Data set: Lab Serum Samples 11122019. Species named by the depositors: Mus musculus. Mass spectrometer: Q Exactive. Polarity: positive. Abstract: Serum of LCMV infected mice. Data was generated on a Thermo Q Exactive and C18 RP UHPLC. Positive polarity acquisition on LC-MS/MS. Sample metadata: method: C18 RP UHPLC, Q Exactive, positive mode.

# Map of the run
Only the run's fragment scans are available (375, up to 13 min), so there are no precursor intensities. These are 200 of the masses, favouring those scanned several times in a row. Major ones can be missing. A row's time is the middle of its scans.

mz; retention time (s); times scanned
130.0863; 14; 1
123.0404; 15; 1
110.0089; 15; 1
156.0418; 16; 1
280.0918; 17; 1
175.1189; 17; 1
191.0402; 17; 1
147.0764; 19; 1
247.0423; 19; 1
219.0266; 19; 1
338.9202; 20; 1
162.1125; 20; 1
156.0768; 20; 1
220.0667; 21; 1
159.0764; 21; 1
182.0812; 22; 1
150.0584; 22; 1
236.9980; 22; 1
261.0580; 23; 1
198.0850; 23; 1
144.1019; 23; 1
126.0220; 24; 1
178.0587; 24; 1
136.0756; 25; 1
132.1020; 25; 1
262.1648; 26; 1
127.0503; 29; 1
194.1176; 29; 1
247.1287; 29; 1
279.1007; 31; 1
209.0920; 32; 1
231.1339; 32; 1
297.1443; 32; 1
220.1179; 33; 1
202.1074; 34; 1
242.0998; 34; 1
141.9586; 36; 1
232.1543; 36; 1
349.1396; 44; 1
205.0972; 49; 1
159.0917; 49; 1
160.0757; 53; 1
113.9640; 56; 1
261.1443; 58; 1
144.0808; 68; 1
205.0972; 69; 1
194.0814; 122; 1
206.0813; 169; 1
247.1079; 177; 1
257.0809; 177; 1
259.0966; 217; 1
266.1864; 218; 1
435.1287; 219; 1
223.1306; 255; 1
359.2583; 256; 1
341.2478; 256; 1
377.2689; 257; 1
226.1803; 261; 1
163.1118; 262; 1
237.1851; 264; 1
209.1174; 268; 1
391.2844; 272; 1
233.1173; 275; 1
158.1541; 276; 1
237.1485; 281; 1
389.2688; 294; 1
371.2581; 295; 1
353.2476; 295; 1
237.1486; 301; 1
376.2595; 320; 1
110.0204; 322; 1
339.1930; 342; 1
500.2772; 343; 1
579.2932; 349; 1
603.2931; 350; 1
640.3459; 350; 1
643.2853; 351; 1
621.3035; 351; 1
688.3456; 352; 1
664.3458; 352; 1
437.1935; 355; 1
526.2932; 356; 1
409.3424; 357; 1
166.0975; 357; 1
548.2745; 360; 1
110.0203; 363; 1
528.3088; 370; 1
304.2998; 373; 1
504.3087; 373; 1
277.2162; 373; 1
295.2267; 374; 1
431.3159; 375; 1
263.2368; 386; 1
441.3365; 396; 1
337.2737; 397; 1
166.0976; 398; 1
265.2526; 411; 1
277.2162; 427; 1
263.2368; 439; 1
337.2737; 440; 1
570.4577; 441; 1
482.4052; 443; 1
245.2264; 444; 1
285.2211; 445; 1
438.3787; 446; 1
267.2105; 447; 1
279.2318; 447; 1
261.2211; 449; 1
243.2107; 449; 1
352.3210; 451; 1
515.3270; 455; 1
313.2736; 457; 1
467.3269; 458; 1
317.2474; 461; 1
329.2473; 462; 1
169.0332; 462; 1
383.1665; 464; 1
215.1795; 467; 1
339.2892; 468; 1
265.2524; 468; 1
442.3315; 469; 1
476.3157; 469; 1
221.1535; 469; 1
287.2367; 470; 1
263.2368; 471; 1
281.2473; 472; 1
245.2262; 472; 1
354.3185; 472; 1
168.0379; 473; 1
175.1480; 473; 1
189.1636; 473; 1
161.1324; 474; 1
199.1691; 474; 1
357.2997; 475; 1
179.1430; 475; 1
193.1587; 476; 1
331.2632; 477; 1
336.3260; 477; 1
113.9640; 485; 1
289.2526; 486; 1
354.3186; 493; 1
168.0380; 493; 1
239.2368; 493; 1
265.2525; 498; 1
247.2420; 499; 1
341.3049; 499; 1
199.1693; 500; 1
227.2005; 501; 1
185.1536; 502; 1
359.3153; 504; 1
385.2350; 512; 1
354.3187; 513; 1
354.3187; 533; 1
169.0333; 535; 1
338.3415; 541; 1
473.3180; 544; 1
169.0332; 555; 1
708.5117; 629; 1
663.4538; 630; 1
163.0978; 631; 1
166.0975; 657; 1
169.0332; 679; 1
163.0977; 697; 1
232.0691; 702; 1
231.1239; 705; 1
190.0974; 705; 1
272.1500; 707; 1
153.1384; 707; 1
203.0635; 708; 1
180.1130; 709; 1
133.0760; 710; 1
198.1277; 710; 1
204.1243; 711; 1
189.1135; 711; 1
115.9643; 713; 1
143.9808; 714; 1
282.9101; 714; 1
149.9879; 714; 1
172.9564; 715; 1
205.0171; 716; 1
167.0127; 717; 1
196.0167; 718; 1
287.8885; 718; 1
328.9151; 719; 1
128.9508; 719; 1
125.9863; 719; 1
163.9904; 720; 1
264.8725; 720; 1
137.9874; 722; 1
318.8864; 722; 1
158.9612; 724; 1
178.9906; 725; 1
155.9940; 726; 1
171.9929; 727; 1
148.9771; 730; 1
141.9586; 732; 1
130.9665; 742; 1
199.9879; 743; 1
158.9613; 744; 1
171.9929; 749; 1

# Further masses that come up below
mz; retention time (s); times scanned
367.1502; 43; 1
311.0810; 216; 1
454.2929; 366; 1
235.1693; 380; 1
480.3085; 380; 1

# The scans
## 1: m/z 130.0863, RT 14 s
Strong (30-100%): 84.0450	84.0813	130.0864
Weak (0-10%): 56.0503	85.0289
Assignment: Tentatively Pipecolic acid, O=C(O)C1CCCCN1 (C6H11NO2, [M+H]+).
Assigned peaks:
  84.0450: C4H6NO+ loss of C2H6O
  84.0813: C5H10N+ loss of CH2O2
  130.0864: precursor
Ranked candidates for C6H11NO2 [M+H]+:
  Pipecolic acid, O=C(O)C1CCCCN1, p=0.70
  none of these, p=0.30

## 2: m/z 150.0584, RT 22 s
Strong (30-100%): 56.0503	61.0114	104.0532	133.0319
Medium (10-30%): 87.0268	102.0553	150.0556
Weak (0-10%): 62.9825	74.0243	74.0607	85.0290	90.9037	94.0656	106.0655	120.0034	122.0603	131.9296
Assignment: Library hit: Methionine; C5H11NO2S; [M+H]+; O=C(O)C(N)CCSC.
Assigned peaks:
  56.0503: C3H6N+ loss of C2H6O2S
  61.0114: C2H5S+ loss of C3H7NO2
  74.0243: C2H4NO2+ loss of C3H8S
  74.0607: C3H8NO+ loss of C2H4OS
  85.0290: C4H5O2+
  87.0268: C4H7S+ loss of CH5NO2
  102.0553: C4H8NO2+ loss of CH4S
  104.0532: C4H10NS+ loss of CH2O2
  133.0319: C5H9O2S+ loss of NH3

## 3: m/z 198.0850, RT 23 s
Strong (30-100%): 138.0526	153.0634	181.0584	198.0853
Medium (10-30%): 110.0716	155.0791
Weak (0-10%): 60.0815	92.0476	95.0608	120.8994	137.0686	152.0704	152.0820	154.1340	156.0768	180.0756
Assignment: Neutral formula C6H13N3O3 ([M+Na]+); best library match Citrulline, SMILES NC(=O)NCCCC(N)C(=O)O. Regioisomers cannot be ruled out by MS2.
Assigned peaks:
  92.0476: C4H7NNa+
  137.0686: C5H10N2NaO+ loss of CH3NO2
  138.0526: C5H9NNaO2+ loss of CH4N2O
  153.0634: C5H10N2NaO2+ loss of CH3NO
  155.0791: C5H12N2NaO2+ loss of HNCO
  180.0756: C6H11N3NaO2+ loss of H2O
  181.0584: C6H10N2NaO3+ loss of NH3
  198.0853: precursor

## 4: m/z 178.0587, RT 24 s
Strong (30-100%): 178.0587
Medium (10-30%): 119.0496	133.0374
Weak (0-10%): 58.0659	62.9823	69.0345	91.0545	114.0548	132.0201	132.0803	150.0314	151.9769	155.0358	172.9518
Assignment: Likely histidine, NC(Cc1c[nH]cn1)C(=O)O (C6H9N3O2, [M+Na]+).

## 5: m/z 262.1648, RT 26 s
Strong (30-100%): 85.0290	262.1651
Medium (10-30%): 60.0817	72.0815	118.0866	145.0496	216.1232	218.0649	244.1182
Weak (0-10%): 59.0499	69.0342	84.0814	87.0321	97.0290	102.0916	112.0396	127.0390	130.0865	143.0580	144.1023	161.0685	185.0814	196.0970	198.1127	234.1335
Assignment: [M+H]+ of CAR 5:0;O, C12H23NO5 (rule-based lipid annotation). Only the carbons, unsaturation and extra oxygens of the chain are known.
Assigned peaks:
  60.0817: C3H10N+
  72.0815: C4H10N+
  84.0814: C5H10N+
  85.0290: C4H5O2+
  97.0290: C5H5O2+
  118.0866: C5H12NO2+
  130.0865: C6H12NO2+
  144.1023: C7H14NO2+
  145.0496: C6H9O4+
  185.0814: C9H13O4+
  198.1127: C10H16NO3+
  216.1232: C10H18NO4+ loss of C2H6O
  234.1335: C10H20NO5+ loss of C2H4
  262.1651: precursor

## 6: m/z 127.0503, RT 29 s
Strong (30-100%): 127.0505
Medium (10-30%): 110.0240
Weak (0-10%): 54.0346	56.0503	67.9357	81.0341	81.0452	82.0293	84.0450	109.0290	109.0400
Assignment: Thymine, C5H6N2O2, [M+H]+, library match (level 2). SMILES c1(O)nc(O)ncc1C.
Assigned peaks:
  54.0346: C3H4N+ loss of C2H3NO2
  56.0503: C3H6N+ loss of C2HNO2
  81.0452: C4H5N2+ loss of CH2O2
  82.0293: C4H4NO+ loss of CH3NO
  84.0450: C4H6NO+ loss of HNCO
  109.0400: C5H5N2O+ loss of H2O
  110.0240: C5H4NO2+ loss of NH3
  127.0505: precursor

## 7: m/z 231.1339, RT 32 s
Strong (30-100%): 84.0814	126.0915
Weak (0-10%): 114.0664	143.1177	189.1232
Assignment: Likely N,N'-Diacetyl-lysine, CC(=O)NCCCCC(NC(C)=O)C(=O)O (C10H18N2O4, [M+H]+).
Assigned peaks:
  84.0814: C5H10N+
  126.0915: C7H12NO+
  189.1232: C8H17N2O3+ loss of C2H2O
Ranked candidates for C10H18N2O4 [M+H]+:
  N,N'-Diacetyl-lysine, CC(=O)NCCCCC(NC(C)=O)C(=O)O, p=0.77
  none of these, p=0.23

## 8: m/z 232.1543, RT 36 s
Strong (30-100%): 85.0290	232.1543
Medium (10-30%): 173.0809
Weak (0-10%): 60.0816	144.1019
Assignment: CAR 4:0, C11H22NO4, [M]+ (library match).
Assigned peaks:
  60.0816: C3H10N+
  85.0290: C4H5O2+
  144.1019: C7H14NO2+ loss of C4H8O2
  173.0809: C8H13O4+ loss of C3H9N
  232.1543: precursor

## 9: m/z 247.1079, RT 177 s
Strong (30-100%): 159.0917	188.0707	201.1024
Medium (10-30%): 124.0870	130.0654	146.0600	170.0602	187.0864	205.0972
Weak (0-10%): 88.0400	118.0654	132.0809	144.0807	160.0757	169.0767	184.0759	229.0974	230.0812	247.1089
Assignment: C13H14N2O3, seen as [M+H]+. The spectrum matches N-Acetyltryptophan, CC(=O)NC(Cc1c[nH]c2ccccc12)C(=O)O (MSI level 2).
Assigned peaks:
  88.0400: C3H6NO2+
  118.0654: C8H8N+ (*c1c[nH]c2ccccc12)
  130.0654: C9H8N+ indolylmethyl (quinolinium)
  132.0809: C9H10N+ (*Cc1c[nH]c2ccccc12)
  144.0807: C10H10N+
  146.0600: C9H8NO+
  159.0917: C10H11N2+ tryptophan immonium
  160.0757: C10H10NO+ loss of C3H5NO2
  169.0767: C11H9N2+ loss of C2H6O3
  170.0602: C11H8NO+ loss of C2H7NO2
  184.0759: C12H10NO+ loss of CH5NO2
  187.0864: C11H11N2O+ loss of C2H4O2
  188.0707: C11H10NO2+ (*C(Cc1c[nH]c2ccccc12)C(=O)O)
  201.1024: C12H13N2O+ loss of CH2O2
  205.0972: C11H13N2O2+ loss of C2H2O
  229.0974: C13H13N2O2+ loss of H2O
  230.0812: C13H12NO3+ loss of NH3
  247.1089: precursor

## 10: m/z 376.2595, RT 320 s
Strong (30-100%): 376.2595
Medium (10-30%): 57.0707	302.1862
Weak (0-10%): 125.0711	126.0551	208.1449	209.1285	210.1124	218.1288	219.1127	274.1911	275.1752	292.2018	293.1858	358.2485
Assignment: Likely CC(C)(C)C(=O)Nc1cc(NC(=O)C(C)(C)C)cc(NC(=O)C(C)(C)C)c1 (C21H33N3O3, [M+H]+).
Assigned peaks:
  57.0707: C4H9+ (*C(C)(C)C)
  126.0551: C6H8NO2+
  209.1285: C11H17N2O2+
  210.1124: C11H16NO3+
  218.1288: C12H16N3O+
  219.1127: C12H15N2O2+
  275.1752: C16H23N2O2+ (*c1cc(NC(=O)C(C)(C)C)cc(NC(=O)C(C)(C)C)c1)
  292.2018: C16H26N3O2+ (*Nc1cc(NC(=O)C(C)(C)C)cc(NC(=O)C(C)(C)C)c1)
  293.1858: C16H25N2O3+ loss of C5H9N
  302.1862: C17H24N3O2+ loss of C4H10O
  358.2485: C21H32N3O2+ loss of H2O
  376.2595: precursor
Ranked candidates for C21H33N3O3 [M+H]+:
  CC(C)(C)C(=O)Nc1cc(NC(=O)C(C)(C)C)cc(NC(=O)C(C)(C)C)c1, p=0.75
  none of these, p=0.25

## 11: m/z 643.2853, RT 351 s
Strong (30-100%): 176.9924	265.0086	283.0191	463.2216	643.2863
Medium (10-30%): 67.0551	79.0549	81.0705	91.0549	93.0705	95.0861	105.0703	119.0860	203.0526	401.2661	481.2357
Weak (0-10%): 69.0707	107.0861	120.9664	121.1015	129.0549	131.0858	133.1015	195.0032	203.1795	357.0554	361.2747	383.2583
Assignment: A weak lead: LPI 20:4, C29H49O12P, [M+Na]+.
Assigned peaks:
  67.0551: C5H7+
  69.0707: C5H9+
  79.0549: C6H7+
  81.0705: C6H9+
  91.0549: C7H7+
  93.0705: C7H9+
  95.0861: C7H11+
  105.0703: C8H9+
  107.0861: C8H11+
  119.0860: C9H11+
  121.1015: C9H13+
  129.0549: C6H9O3+
  131.0858: C10H11+
  133.1015: C10H13+
  176.9924: C3H7NaO5P+
  195.0032: C3H9NaO6P+
  203.0526: C6H12NaO6+
  203.1795: C15H23+
  265.0086: C6H11NaO8P+
  283.0191: C6H13NaO9P+
  357.0554: C9H19NaO11P+
  361.2747: C23H37O3+
  383.2583: C25H35O3+
  463.2216: C23H37NaO6P+
  481.2357: C25H38O7P+
  643.2863: precursor

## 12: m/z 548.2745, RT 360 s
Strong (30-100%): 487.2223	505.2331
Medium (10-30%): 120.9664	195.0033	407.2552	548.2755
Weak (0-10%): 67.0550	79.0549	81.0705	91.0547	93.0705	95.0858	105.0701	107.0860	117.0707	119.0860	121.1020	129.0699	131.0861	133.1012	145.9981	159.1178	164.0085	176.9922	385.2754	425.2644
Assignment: Probably LPE 22:6, C27H44NO7P, as [M+Na]+.
Assigned peaks:
  67.0550: C5H7+
  79.0549: C6H7+
  81.0705: C6H9+
  91.0547: C7H7+
  93.0705: C7H9+
  105.0701: C8H9+
  117.0707: C9H9+
  131.0861: C10H11+
  145.9981: C2H6NNaO3P+
  164.0085: C2H8NNaO4P+
  176.9922: C3H7NaO5P+
  195.0033: C3H9NaO6P+
  385.2754: C25H37O3+
  487.2223: C25H37NaO6P+ loss of C2H7NO
  505.2331: C25H39NaO7P+ loss of C2H5N
  548.2755: precursor

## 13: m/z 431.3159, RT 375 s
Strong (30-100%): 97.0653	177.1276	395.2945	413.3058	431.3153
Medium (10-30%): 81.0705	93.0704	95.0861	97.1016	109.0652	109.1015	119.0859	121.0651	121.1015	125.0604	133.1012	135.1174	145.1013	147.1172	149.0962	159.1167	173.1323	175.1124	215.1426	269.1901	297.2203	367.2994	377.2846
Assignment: Best structure, with high confidence: CC(CCCC(C)C1CCC2C3C(O)CC4=CC(=O)CCC4(C)C3CCC12C)C(=O)O (C27H42O4, [M+H]+).
Assigned peaks:
  81.0705: C6H9+
  93.0704: C7H9+
  95.0861: C7H11+
  97.0653: C6H9O+
  97.1016: C7H13+
  109.0652: C7H9O+
  109.1015: C8H13+
  119.0859: C9H11+
  121.0651: C8H9O+
  121.1015: C9H13+
  125.0604: C7H9O2+
  133.1012: C10H13+
  135.1174: C10H15+
  145.1013: C11H13+
  147.1172: C11H15+
  149.0962: C10H13O+
  159.1167: C12H15+
  173.1323: C13H17+
  175.1124: C12H15O+
  177.1276: C12H17O+
  215.1426: C15H19O+
  269.1901: C19H25O+
  367.2994: C26H39O+ loss of CH2O2 + H2O
  377.2846: C27H37O+ loss of 3 H2O
  395.2945: C27H39O2+ loss of 2 H2O
  413.3058: C27H41O3+ loss of H2O
  431.3153: precursor
Ranked candidates for C27H42O4 [M+H]+:
  CC(CCCC(C)C1CCC2C3C(O)CC4=CC(=O)CCC4(C)C3CCC12C)C(=O)O, p=0.95
  none of these, p=0.05

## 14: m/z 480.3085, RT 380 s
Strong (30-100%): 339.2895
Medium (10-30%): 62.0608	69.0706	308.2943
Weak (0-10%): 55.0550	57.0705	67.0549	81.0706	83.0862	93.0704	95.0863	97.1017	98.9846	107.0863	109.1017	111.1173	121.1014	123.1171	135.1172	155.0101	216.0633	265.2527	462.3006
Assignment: lysophosphatidylethanolamine; LPE 18:1; C23H46NO7P; [M+H]+.
Assigned peaks:
  55.0550: C4H7+
  62.0608: C2H8NO+
  67.0549: C5H7+
  69.0706: C5H9+
  81.0706: C6H9+
  83.0862: C6H11+
  95.0863: C7H11+
  97.1017: C7H13+
  109.1017: C8H13+
  121.1014: C9H13+
  155.0101: C3H8O5P+
  216.0633: C5H15NO6P+
  339.2895: C21H39O3+

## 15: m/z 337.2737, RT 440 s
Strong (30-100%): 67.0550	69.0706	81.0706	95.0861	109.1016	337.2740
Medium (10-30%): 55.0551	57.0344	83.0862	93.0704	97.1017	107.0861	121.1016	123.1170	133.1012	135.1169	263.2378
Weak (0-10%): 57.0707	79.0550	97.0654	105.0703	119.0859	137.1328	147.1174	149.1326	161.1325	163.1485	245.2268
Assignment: [M+H-H2O]+ of MG 18:2, C21H38O4.
Assigned peaks:
  55.0551: C4H7+
  57.0344: C3H5O+
  57.0707: C4H9+
  67.0550: C5H7+
  69.0706: C5H9+
  79.0550: C6H7+
  81.0706: C6H9+
  83.0862: C6H11+
  93.0704: C7H9+
  95.0861: C7H11+
  97.0654: C6H9O+
  97.1017: C7H13+
  105.0703: C8H9+
  107.0861: C8H11+
  109.1016: C8H13+
  119.0859: C9H11+
  121.1016: C9H13+
  123.1170: C9H15+
  133.1012: C10H13+
  135.1169: C10H15+
  137.1328: C10H17+
  147.1174: C11H15+
  149.1326: C11H17+
  161.1325: C12H17+
  163.1485: C12H19+
  245.2268: C18H29+ loss of C3H8O3
  263.2378: C18H31O+ loss of C3H6O2
  337.2740: precursor

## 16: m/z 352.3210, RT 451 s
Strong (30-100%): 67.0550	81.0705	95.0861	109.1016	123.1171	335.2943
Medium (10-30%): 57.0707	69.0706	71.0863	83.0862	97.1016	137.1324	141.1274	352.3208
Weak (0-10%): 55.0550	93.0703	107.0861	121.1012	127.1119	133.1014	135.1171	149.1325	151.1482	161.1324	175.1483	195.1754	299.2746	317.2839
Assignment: A weak lead: FA 22:3, C22H38O2, [M+NH4]+.
Assigned peaks:
  55.0550: C4H7+
  57.0707: C4H9+
  67.0550: C5H7+
  69.0706: C5H9+
  71.0863: C5H11+
  81.0705: C6H9+
  83.0862: C6H11+
  93.0703: C7H9+
  95.0861: C7H11+
  97.1016: C7H13+
  107.0861: C8H11+
  109.1016: C8H13+
  121.1012: C9H13+
  123.1171: C9H15+
  127.1119: C8H15O+
  133.1014: C10H13+
  135.1171: C10H15+
  137.1324: C10H17+
  141.1274: C9H17O+
  149.1325: C11H17+
  151.1482: C11H19+
  161.1324: C12H17+
  175.1483: C13H19+
  195.1754: C13H23O+
  299.2746: C22H35+ loss of 2 H2O + NH3
  317.2839: C22H37O+ loss of H2O + NH3
  335.2943: C22H39O2+ loss of NH3
  352.3208: precursor

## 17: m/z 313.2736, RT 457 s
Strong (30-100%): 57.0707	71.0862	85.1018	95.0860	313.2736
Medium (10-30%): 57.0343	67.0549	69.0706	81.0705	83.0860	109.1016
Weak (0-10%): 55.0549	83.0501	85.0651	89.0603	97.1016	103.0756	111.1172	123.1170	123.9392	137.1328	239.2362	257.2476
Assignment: A weak lead: MG 16:0, C19H38O4, [M+H-H2O]+.
Assigned peaks:
  55.0549: C4H7+
  57.0343: C3H5O+
  57.0707: C4H9+
  67.0549: C5H7+
  69.0706: C5H9+
  71.0862: C5H11+
  81.0705: C6H9+
  83.0860: C6H11+
  85.1018: C6H13+
  95.0860: C7H11+
  97.1016: C7H13+
  103.0756: C5H11O2+
  109.1016: C8H13+
  123.1170: C9H15+
  257.2476: C16H33O2+ loss of C3H4O
  313.2736: precursor

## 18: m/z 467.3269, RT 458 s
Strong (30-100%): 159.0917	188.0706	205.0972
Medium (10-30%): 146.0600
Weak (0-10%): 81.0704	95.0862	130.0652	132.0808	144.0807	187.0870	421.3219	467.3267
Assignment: A weak lead: FA 18:2 amide of tryptophan, C29H42N2O3, [M+H]+.
Assigned peaks:
  130.0652: C9H8N+
  146.0600: C9H8NO+
  159.0917: C10H11N2+
  188.0706: C11H10NO2+
  205.0972: C11H13N2O2+
  421.3219: C28H41N2O+ loss of CH2O2
  467.3267: precursor

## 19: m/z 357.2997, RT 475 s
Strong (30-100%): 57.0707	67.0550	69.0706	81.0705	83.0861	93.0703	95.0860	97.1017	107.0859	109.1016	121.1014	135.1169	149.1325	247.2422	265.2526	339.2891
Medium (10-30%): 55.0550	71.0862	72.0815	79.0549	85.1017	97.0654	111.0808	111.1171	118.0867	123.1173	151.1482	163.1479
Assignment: A weak lead: MG 18:1, C21H40O4, [M+H]+.
Assigned peaks:
  55.0550: C4H7+
  57.0707: C4H9+
  67.0550: C5H7+
  69.0706: C5H9+
  71.0862: C5H11+
  79.0549: C6H7+
  81.0705: C6H9+
  83.0861: C6H11+
  85.1017: C6H13+
  93.0703: C7H9+
  95.0860: C7H11+
  97.0654: C6H9O+
  97.1017: C7H13+
  107.0859: C8H11+
  109.1016: C8H13+
  111.0808: C7H11O+
  111.1171: C8H15+
  121.1014: C9H13+
  123.1173: C9H15+
  135.1169: C10H15+
  149.1325: C11H17+
  151.1482: C11H19+
  163.1479: C12H19+
  247.2422: C18H31+
  265.2526: C18H33O+ loss of C3H8O3
  339.2891: C21H39O3+ loss of H2O

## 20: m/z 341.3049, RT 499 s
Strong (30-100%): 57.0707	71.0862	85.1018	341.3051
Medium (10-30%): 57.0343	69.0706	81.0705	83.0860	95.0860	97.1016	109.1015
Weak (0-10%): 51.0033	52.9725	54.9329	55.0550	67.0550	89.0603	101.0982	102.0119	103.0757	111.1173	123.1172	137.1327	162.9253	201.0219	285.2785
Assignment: Probably MG 18:0, C21H42O4, as [M+H-H2O]+.
Assigned peaks:
  55.0550: C4H7+
  57.0343: C3H5O+
  57.0707: C4H9+
  67.0550: C5H7+
  69.0706: C5H9+
  71.0862: C5H11+
  81.0705: C6H9+
  83.0860: C6H11+
  85.1018: C6H13+
  95.0860: C7H11+
  97.1016: C7H13+
  103.0757: C5H11O2+
  109.1015: C8H13+
  111.1173: C8H15+
  123.1172: C9H15+
  137.1327: C10H17+
  285.2785: C18H37O2+ loss of C3H4O
  341.3051: precursor

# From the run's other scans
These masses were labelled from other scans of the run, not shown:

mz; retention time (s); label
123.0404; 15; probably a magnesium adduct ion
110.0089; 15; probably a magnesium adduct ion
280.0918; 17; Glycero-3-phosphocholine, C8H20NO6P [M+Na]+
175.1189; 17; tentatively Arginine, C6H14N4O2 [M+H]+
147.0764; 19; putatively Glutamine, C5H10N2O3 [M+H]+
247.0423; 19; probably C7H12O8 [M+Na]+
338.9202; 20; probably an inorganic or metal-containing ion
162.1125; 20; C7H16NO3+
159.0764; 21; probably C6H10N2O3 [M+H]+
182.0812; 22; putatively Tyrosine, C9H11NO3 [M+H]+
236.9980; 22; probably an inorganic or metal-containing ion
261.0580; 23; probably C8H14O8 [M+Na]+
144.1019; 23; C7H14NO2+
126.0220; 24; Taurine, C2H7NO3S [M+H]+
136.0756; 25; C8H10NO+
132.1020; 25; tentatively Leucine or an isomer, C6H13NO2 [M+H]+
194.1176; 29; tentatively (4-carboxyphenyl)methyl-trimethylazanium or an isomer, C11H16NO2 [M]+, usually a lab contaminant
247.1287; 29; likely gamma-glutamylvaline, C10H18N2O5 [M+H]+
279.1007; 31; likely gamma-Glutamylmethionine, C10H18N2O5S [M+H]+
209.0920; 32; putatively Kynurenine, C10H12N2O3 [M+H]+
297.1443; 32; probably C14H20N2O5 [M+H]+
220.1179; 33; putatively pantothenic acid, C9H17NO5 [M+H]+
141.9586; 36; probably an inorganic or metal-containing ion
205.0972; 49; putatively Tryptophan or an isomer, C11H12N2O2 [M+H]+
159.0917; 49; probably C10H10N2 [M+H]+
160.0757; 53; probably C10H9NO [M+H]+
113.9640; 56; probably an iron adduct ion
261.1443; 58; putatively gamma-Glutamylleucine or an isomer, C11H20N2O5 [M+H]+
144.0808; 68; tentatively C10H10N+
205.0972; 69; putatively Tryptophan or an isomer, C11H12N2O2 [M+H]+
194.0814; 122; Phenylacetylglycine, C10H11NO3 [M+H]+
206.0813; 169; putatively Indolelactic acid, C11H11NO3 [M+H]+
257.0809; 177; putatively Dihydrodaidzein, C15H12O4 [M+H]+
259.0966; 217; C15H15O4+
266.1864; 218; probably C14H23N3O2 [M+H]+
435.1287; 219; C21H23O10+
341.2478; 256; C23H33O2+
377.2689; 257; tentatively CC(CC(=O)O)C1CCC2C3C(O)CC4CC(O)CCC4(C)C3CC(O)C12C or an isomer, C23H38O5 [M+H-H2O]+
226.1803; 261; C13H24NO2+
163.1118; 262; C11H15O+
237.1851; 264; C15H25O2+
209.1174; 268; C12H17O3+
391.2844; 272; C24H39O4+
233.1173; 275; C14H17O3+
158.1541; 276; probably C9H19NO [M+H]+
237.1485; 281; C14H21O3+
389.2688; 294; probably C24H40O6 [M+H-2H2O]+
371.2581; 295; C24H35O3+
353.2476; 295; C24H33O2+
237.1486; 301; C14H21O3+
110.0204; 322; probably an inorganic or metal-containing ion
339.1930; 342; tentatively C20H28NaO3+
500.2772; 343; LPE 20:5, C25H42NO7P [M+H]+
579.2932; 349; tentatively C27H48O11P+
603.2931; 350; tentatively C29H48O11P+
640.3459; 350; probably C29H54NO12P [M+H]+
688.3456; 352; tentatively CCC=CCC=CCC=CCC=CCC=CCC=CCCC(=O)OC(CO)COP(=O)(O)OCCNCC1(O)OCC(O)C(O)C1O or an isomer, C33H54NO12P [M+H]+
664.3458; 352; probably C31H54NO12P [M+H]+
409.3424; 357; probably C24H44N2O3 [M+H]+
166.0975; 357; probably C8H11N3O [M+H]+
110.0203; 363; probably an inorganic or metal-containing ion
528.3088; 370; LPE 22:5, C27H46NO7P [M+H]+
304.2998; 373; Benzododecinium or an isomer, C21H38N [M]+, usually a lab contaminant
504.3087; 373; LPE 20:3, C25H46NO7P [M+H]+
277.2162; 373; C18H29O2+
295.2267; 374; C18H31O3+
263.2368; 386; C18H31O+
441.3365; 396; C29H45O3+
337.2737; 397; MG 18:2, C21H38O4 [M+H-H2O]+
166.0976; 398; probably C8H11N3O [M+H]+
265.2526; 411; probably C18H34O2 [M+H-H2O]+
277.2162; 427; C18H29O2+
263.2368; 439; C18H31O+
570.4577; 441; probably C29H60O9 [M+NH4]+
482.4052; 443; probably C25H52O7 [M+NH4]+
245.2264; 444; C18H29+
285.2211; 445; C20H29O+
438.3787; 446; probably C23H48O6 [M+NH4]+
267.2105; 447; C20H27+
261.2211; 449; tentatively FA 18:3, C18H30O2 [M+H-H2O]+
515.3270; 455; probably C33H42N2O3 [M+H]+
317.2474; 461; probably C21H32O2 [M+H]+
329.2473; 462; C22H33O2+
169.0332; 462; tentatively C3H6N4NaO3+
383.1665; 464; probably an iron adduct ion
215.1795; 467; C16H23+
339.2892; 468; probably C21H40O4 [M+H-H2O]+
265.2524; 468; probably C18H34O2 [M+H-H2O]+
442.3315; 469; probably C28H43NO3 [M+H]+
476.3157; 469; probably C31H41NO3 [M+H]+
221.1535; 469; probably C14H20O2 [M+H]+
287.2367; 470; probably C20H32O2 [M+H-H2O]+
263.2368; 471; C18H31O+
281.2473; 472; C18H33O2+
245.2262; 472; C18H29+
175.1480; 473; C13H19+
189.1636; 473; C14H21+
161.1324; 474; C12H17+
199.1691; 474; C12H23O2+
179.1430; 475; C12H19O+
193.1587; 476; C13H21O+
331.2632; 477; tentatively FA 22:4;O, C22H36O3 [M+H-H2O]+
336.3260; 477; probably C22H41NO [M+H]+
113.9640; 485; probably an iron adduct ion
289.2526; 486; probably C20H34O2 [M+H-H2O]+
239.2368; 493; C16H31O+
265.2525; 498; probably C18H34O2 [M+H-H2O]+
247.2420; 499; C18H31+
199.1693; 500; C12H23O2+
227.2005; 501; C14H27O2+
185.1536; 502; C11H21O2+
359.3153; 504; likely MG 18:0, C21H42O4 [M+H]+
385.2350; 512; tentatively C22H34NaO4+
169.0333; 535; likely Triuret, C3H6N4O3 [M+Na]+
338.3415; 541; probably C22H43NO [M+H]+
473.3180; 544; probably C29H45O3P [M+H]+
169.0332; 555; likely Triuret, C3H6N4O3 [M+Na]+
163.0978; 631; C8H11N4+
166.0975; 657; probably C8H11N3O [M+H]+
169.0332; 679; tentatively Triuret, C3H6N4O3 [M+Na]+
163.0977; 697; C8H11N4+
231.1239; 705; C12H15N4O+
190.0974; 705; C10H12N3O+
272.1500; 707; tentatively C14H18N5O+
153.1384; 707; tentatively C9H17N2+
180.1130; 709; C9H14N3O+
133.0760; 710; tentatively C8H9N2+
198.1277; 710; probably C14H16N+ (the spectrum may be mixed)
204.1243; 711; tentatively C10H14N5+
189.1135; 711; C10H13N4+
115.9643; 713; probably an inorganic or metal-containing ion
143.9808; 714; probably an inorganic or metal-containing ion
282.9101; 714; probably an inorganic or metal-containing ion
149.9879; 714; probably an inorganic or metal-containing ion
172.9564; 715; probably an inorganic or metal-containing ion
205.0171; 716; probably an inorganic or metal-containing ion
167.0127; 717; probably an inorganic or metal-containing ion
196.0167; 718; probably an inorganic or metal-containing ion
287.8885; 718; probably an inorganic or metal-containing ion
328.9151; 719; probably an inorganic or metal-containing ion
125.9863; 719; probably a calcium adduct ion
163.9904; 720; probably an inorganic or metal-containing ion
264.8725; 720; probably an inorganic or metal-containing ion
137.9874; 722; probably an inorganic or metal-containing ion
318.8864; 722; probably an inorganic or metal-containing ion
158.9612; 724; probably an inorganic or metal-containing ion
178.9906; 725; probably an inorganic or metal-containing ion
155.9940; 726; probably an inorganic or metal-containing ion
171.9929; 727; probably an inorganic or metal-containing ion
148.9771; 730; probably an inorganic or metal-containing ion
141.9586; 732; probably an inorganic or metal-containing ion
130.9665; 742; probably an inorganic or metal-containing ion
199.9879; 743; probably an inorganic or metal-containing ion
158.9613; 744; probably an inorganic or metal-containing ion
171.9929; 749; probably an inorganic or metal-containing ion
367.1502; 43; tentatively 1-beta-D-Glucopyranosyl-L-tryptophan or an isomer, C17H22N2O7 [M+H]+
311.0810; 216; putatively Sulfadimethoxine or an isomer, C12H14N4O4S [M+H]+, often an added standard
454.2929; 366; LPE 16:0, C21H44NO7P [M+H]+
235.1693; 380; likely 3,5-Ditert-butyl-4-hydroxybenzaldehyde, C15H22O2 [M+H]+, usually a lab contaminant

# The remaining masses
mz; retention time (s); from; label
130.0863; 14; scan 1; tentatively Pipecolic acid, C6H11NO2 [M+H]+
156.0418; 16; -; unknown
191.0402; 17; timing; probably [M+2Na-H]+ of the molecule that gives 147.0764 (putatively Glutamine)
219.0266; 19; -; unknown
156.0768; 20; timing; probably [M+H]+ of the molecule that gives 178.0587 (likely histidine)
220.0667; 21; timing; probably [M+2Na-H]+ of the molecule that gives 198.0850 (putatively Citrulline)
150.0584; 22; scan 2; putatively Methionine, C5H11NO2S [M+H]+
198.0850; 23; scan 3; putatively Citrulline, C6H13N3O3 [M+Na]+
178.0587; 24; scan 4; likely histidine, C6H9N3O2 [M+Na]+
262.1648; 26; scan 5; CAR 5:0;O, C12H23NO5 [M+H]+
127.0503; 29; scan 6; putatively Thymine, C5H6N2O2 [M+H]+
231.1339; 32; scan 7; likely N,N'-Diacetyl-lysine, C10H18N2O4 [M+H]+
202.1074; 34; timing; probably [M+H-H2O]+ of the molecule that gives 220.1179 (putatively pantothenic acid)
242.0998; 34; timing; probably [M+Na]+ of the molecule that gives 220.1179 (putatively pantothenic acid)
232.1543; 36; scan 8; putatively CAR 4:0, C11H22NO4 [M]+
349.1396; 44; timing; probably [M+H-H2O]+ of the molecule that gives 367.1502 (tentatively 1-beta-D-Glucopyranosyl-L-tryptophan or an isomer)
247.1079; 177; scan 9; putatively N-Acetyltryptophan, C13H14N2O3 [M+H]+
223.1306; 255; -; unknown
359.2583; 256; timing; probably [M+H-2H2O]+ of the molecule that gives 377.2689 (C23H38O5)
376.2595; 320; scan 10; likely CC(C)(C)C(=O)Nc1cc(NC(=O)C(C)(C)C)cc(NC(=O)C(C)(C)C)c1, C21H33N3O3 [M+H]+, usually a lab contaminant
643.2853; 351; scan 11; tentatively LPI 20:4, C29H49O12P [M+Na]+
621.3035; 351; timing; probably [M+H]+ of the molecule that gives 643.2853 (tentatively LPI 20:4)
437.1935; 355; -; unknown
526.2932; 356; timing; probably [M+H]+ of the molecule that gives 548.2745 (likely LPE 22:6)
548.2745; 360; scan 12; likely LPE 22:6, C27H44NO7P [M+Na]+
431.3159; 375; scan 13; CC(CCCC(C)C1CCC2C3C(O)CC4=CC(=O)CCC4(C)C3CCC12C)C(=O)O, C27H42O4 [M+H]+
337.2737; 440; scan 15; MG 18:2, C21H38O4 [M+H-H2O]+
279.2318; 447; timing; probably [M+H]+ of the molecule that gives 261.2211 (tentatively FA 18:3)
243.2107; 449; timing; probably [M+H-2H2O]+ of the molecule that gives 261.2211 (tentatively FA 18:3)
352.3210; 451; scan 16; tentatively FA 22:3, C22H38O2 [M+NH4]+
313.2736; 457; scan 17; tentatively MG 16:0, C19H38O4 [M+H-H2O]+
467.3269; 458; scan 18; tentatively FA 18:2 amide of tryptophan, C29H42N2O3 [M+H]+
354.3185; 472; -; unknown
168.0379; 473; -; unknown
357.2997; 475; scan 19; tentatively MG 18:1, C21H40O4 [M+H]+
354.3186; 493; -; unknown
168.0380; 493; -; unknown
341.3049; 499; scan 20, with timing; probably [M+H-H2O]+ of the molecule that gives 359.3153 (likely MG 18:0)
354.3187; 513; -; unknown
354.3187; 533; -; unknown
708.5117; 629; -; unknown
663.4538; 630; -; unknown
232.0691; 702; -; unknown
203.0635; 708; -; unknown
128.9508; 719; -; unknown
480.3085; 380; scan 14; LPE 18:1, C23H46NO7P [M+H]+

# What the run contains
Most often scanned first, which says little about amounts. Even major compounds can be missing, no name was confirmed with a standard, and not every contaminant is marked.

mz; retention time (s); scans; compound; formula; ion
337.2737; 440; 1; MG 18:2; C21H38O4; [M+H-H2O]+
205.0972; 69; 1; putatively Tryptophan or an isomer; C11H12N2O2; [M+H]+
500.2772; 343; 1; LPE 20:5; C25H42NO7P; [M+H]+
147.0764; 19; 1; putatively Glutamine; C5H10N2O3; [M+H]+
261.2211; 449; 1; tentatively FA 18:3; C18H30O2; [M+H-H2O]+
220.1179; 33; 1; putatively pantothenic acid; C9H17NO5; [M+H]+
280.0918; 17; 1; Glycero-3-phosphocholine; C8H20NO6P; [M+Na]+
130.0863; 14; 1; tentatively Pipecolic acid; C6H11NO2; [M+H]+
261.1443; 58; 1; putatively gamma-Glutamylleucine or an isomer; C11H20N2O5; [M+H]+
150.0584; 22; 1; putatively Methionine; C5H11NO2S; [M+H]+
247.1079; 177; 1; putatively N-Acetyltryptophan; C13H14N2O3; [M+H]+
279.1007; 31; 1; likely gamma-Glutamylmethionine; C10H18N2O5S; [M+H]+
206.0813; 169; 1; putatively Indolelactic acid; C11H11NO3; [M+H]+
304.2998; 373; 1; Benzododecinium or an isomer, usually a lab contaminant; C21H38N; [M]+
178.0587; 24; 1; likely histidine; C6H9N3O2; [M+Na]+
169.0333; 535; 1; likely Triuret; C3H6N4O3; [M+Na]+
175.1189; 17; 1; tentatively Arginine; C6H14N4O2; [M+H]+
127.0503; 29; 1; putatively Thymine; C5H6N2O2; [M+H]+
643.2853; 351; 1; tentatively LPI 20:4; C29H49O12P; [M+Na]+
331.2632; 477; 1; tentatively FA 22:4;O; C22H36O3; [M+H-H2O]+
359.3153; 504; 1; likely MG 18:0; C21H42O4; [M+H]+
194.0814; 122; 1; Phenylacetylglycine; C10H11NO3; [M+H]+
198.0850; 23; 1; putatively Citrulline; C6H13N3O3; [M+Na]+
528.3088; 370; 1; LPE 22:5; C27H46NO7P; [M+H]+
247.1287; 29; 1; likely gamma-glutamylvaline; C10H18N2O5; [M+H]+
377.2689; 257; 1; tentatively CC(CC(=O)O)C1CCC2C3C(O)CC4CC(O)CCC4(C)C3CC(O)C12C or an isomer; C23H38O5; [M+H-H2O]+
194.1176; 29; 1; tentatively (4-carboxyphenyl)methyl-trimethylazanium or an isomer, usually a lab contaminant; C11H16NO2; [M]+
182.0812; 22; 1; putatively Tyrosine; C9H11NO3; [M+H]+
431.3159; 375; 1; CC(CCCC(C)C1CCC2C3C(O)CC4=CC(=O)CCC4(C)C3CCC12C)C(=O)O; C27H42O4; [M+H]+
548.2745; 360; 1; likely LPE 22:6; C27H44NO7P; [M+Na]+
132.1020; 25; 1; tentatively Leucine or an isomer; C6H13NO2; [M+H]+
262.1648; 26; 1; CAR 5:0;O; C12H23NO5; [M+H]+
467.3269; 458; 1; tentatively FA 18:2 amide of tryptophan; C29H42N2O3; [M+H]+
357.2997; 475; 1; tentatively MG 18:1; C21H40O4; [M+H]+
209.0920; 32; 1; putatively Kynurenine; C10H12N2O3; [M+H]+
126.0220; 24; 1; Taurine; C2H7NO3S; [M+H]+
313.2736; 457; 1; tentatively MG 16:0; C19H38O4; [M+H-H2O]+
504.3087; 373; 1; LPE 20:3; C25H46NO7P; [M+H]+
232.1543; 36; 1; putatively CAR 4:0; C11H22NO4; [M]+
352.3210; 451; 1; tentatively FA 22:3; C22H38O2; [M+NH4]+
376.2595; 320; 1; likely CC(C)(C)C(=O)Nc1cc(NC(=O)C(C)(C)C)cc(NC(=O)C(C)(C)C)c1, usually a lab contaminant; C21H33N3O3; [M+H]+
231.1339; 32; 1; likely N,N'-Diacetyl-lysine; C10H18N2O4; [M+H]+
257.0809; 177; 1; putatively Dihydrodaidzein; C15H12O4; [M+H]+
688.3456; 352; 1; tentatively CCC=CCC=CCC=CCC=CCC=CCC=CCCC(=O)OC(CO)COP(=O)(O)OCCNCC1(O)OCC(O)C(O)C1O or an isomer; C33H54NO12P; [M+H]+
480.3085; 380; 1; LPE 18:1; C23H46NO7P; [M+H]+
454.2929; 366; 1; LPE 16:0; C21H44NO7P; [M+H]+
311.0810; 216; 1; putatively Sulfadimethoxine or an isomer, often an added standard; C12H14N4O4S; [M+H]+
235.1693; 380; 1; likely 3,5-Ditert-butyl-4-hydroxybenzaldehyde, usually a lab contaminant; C15H22O2; [M+H]+
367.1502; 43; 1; tentatively 1-beta-D-Glucopyranosyl-L-tryptophan or an isomer; C17H22N2O7; [M+H]+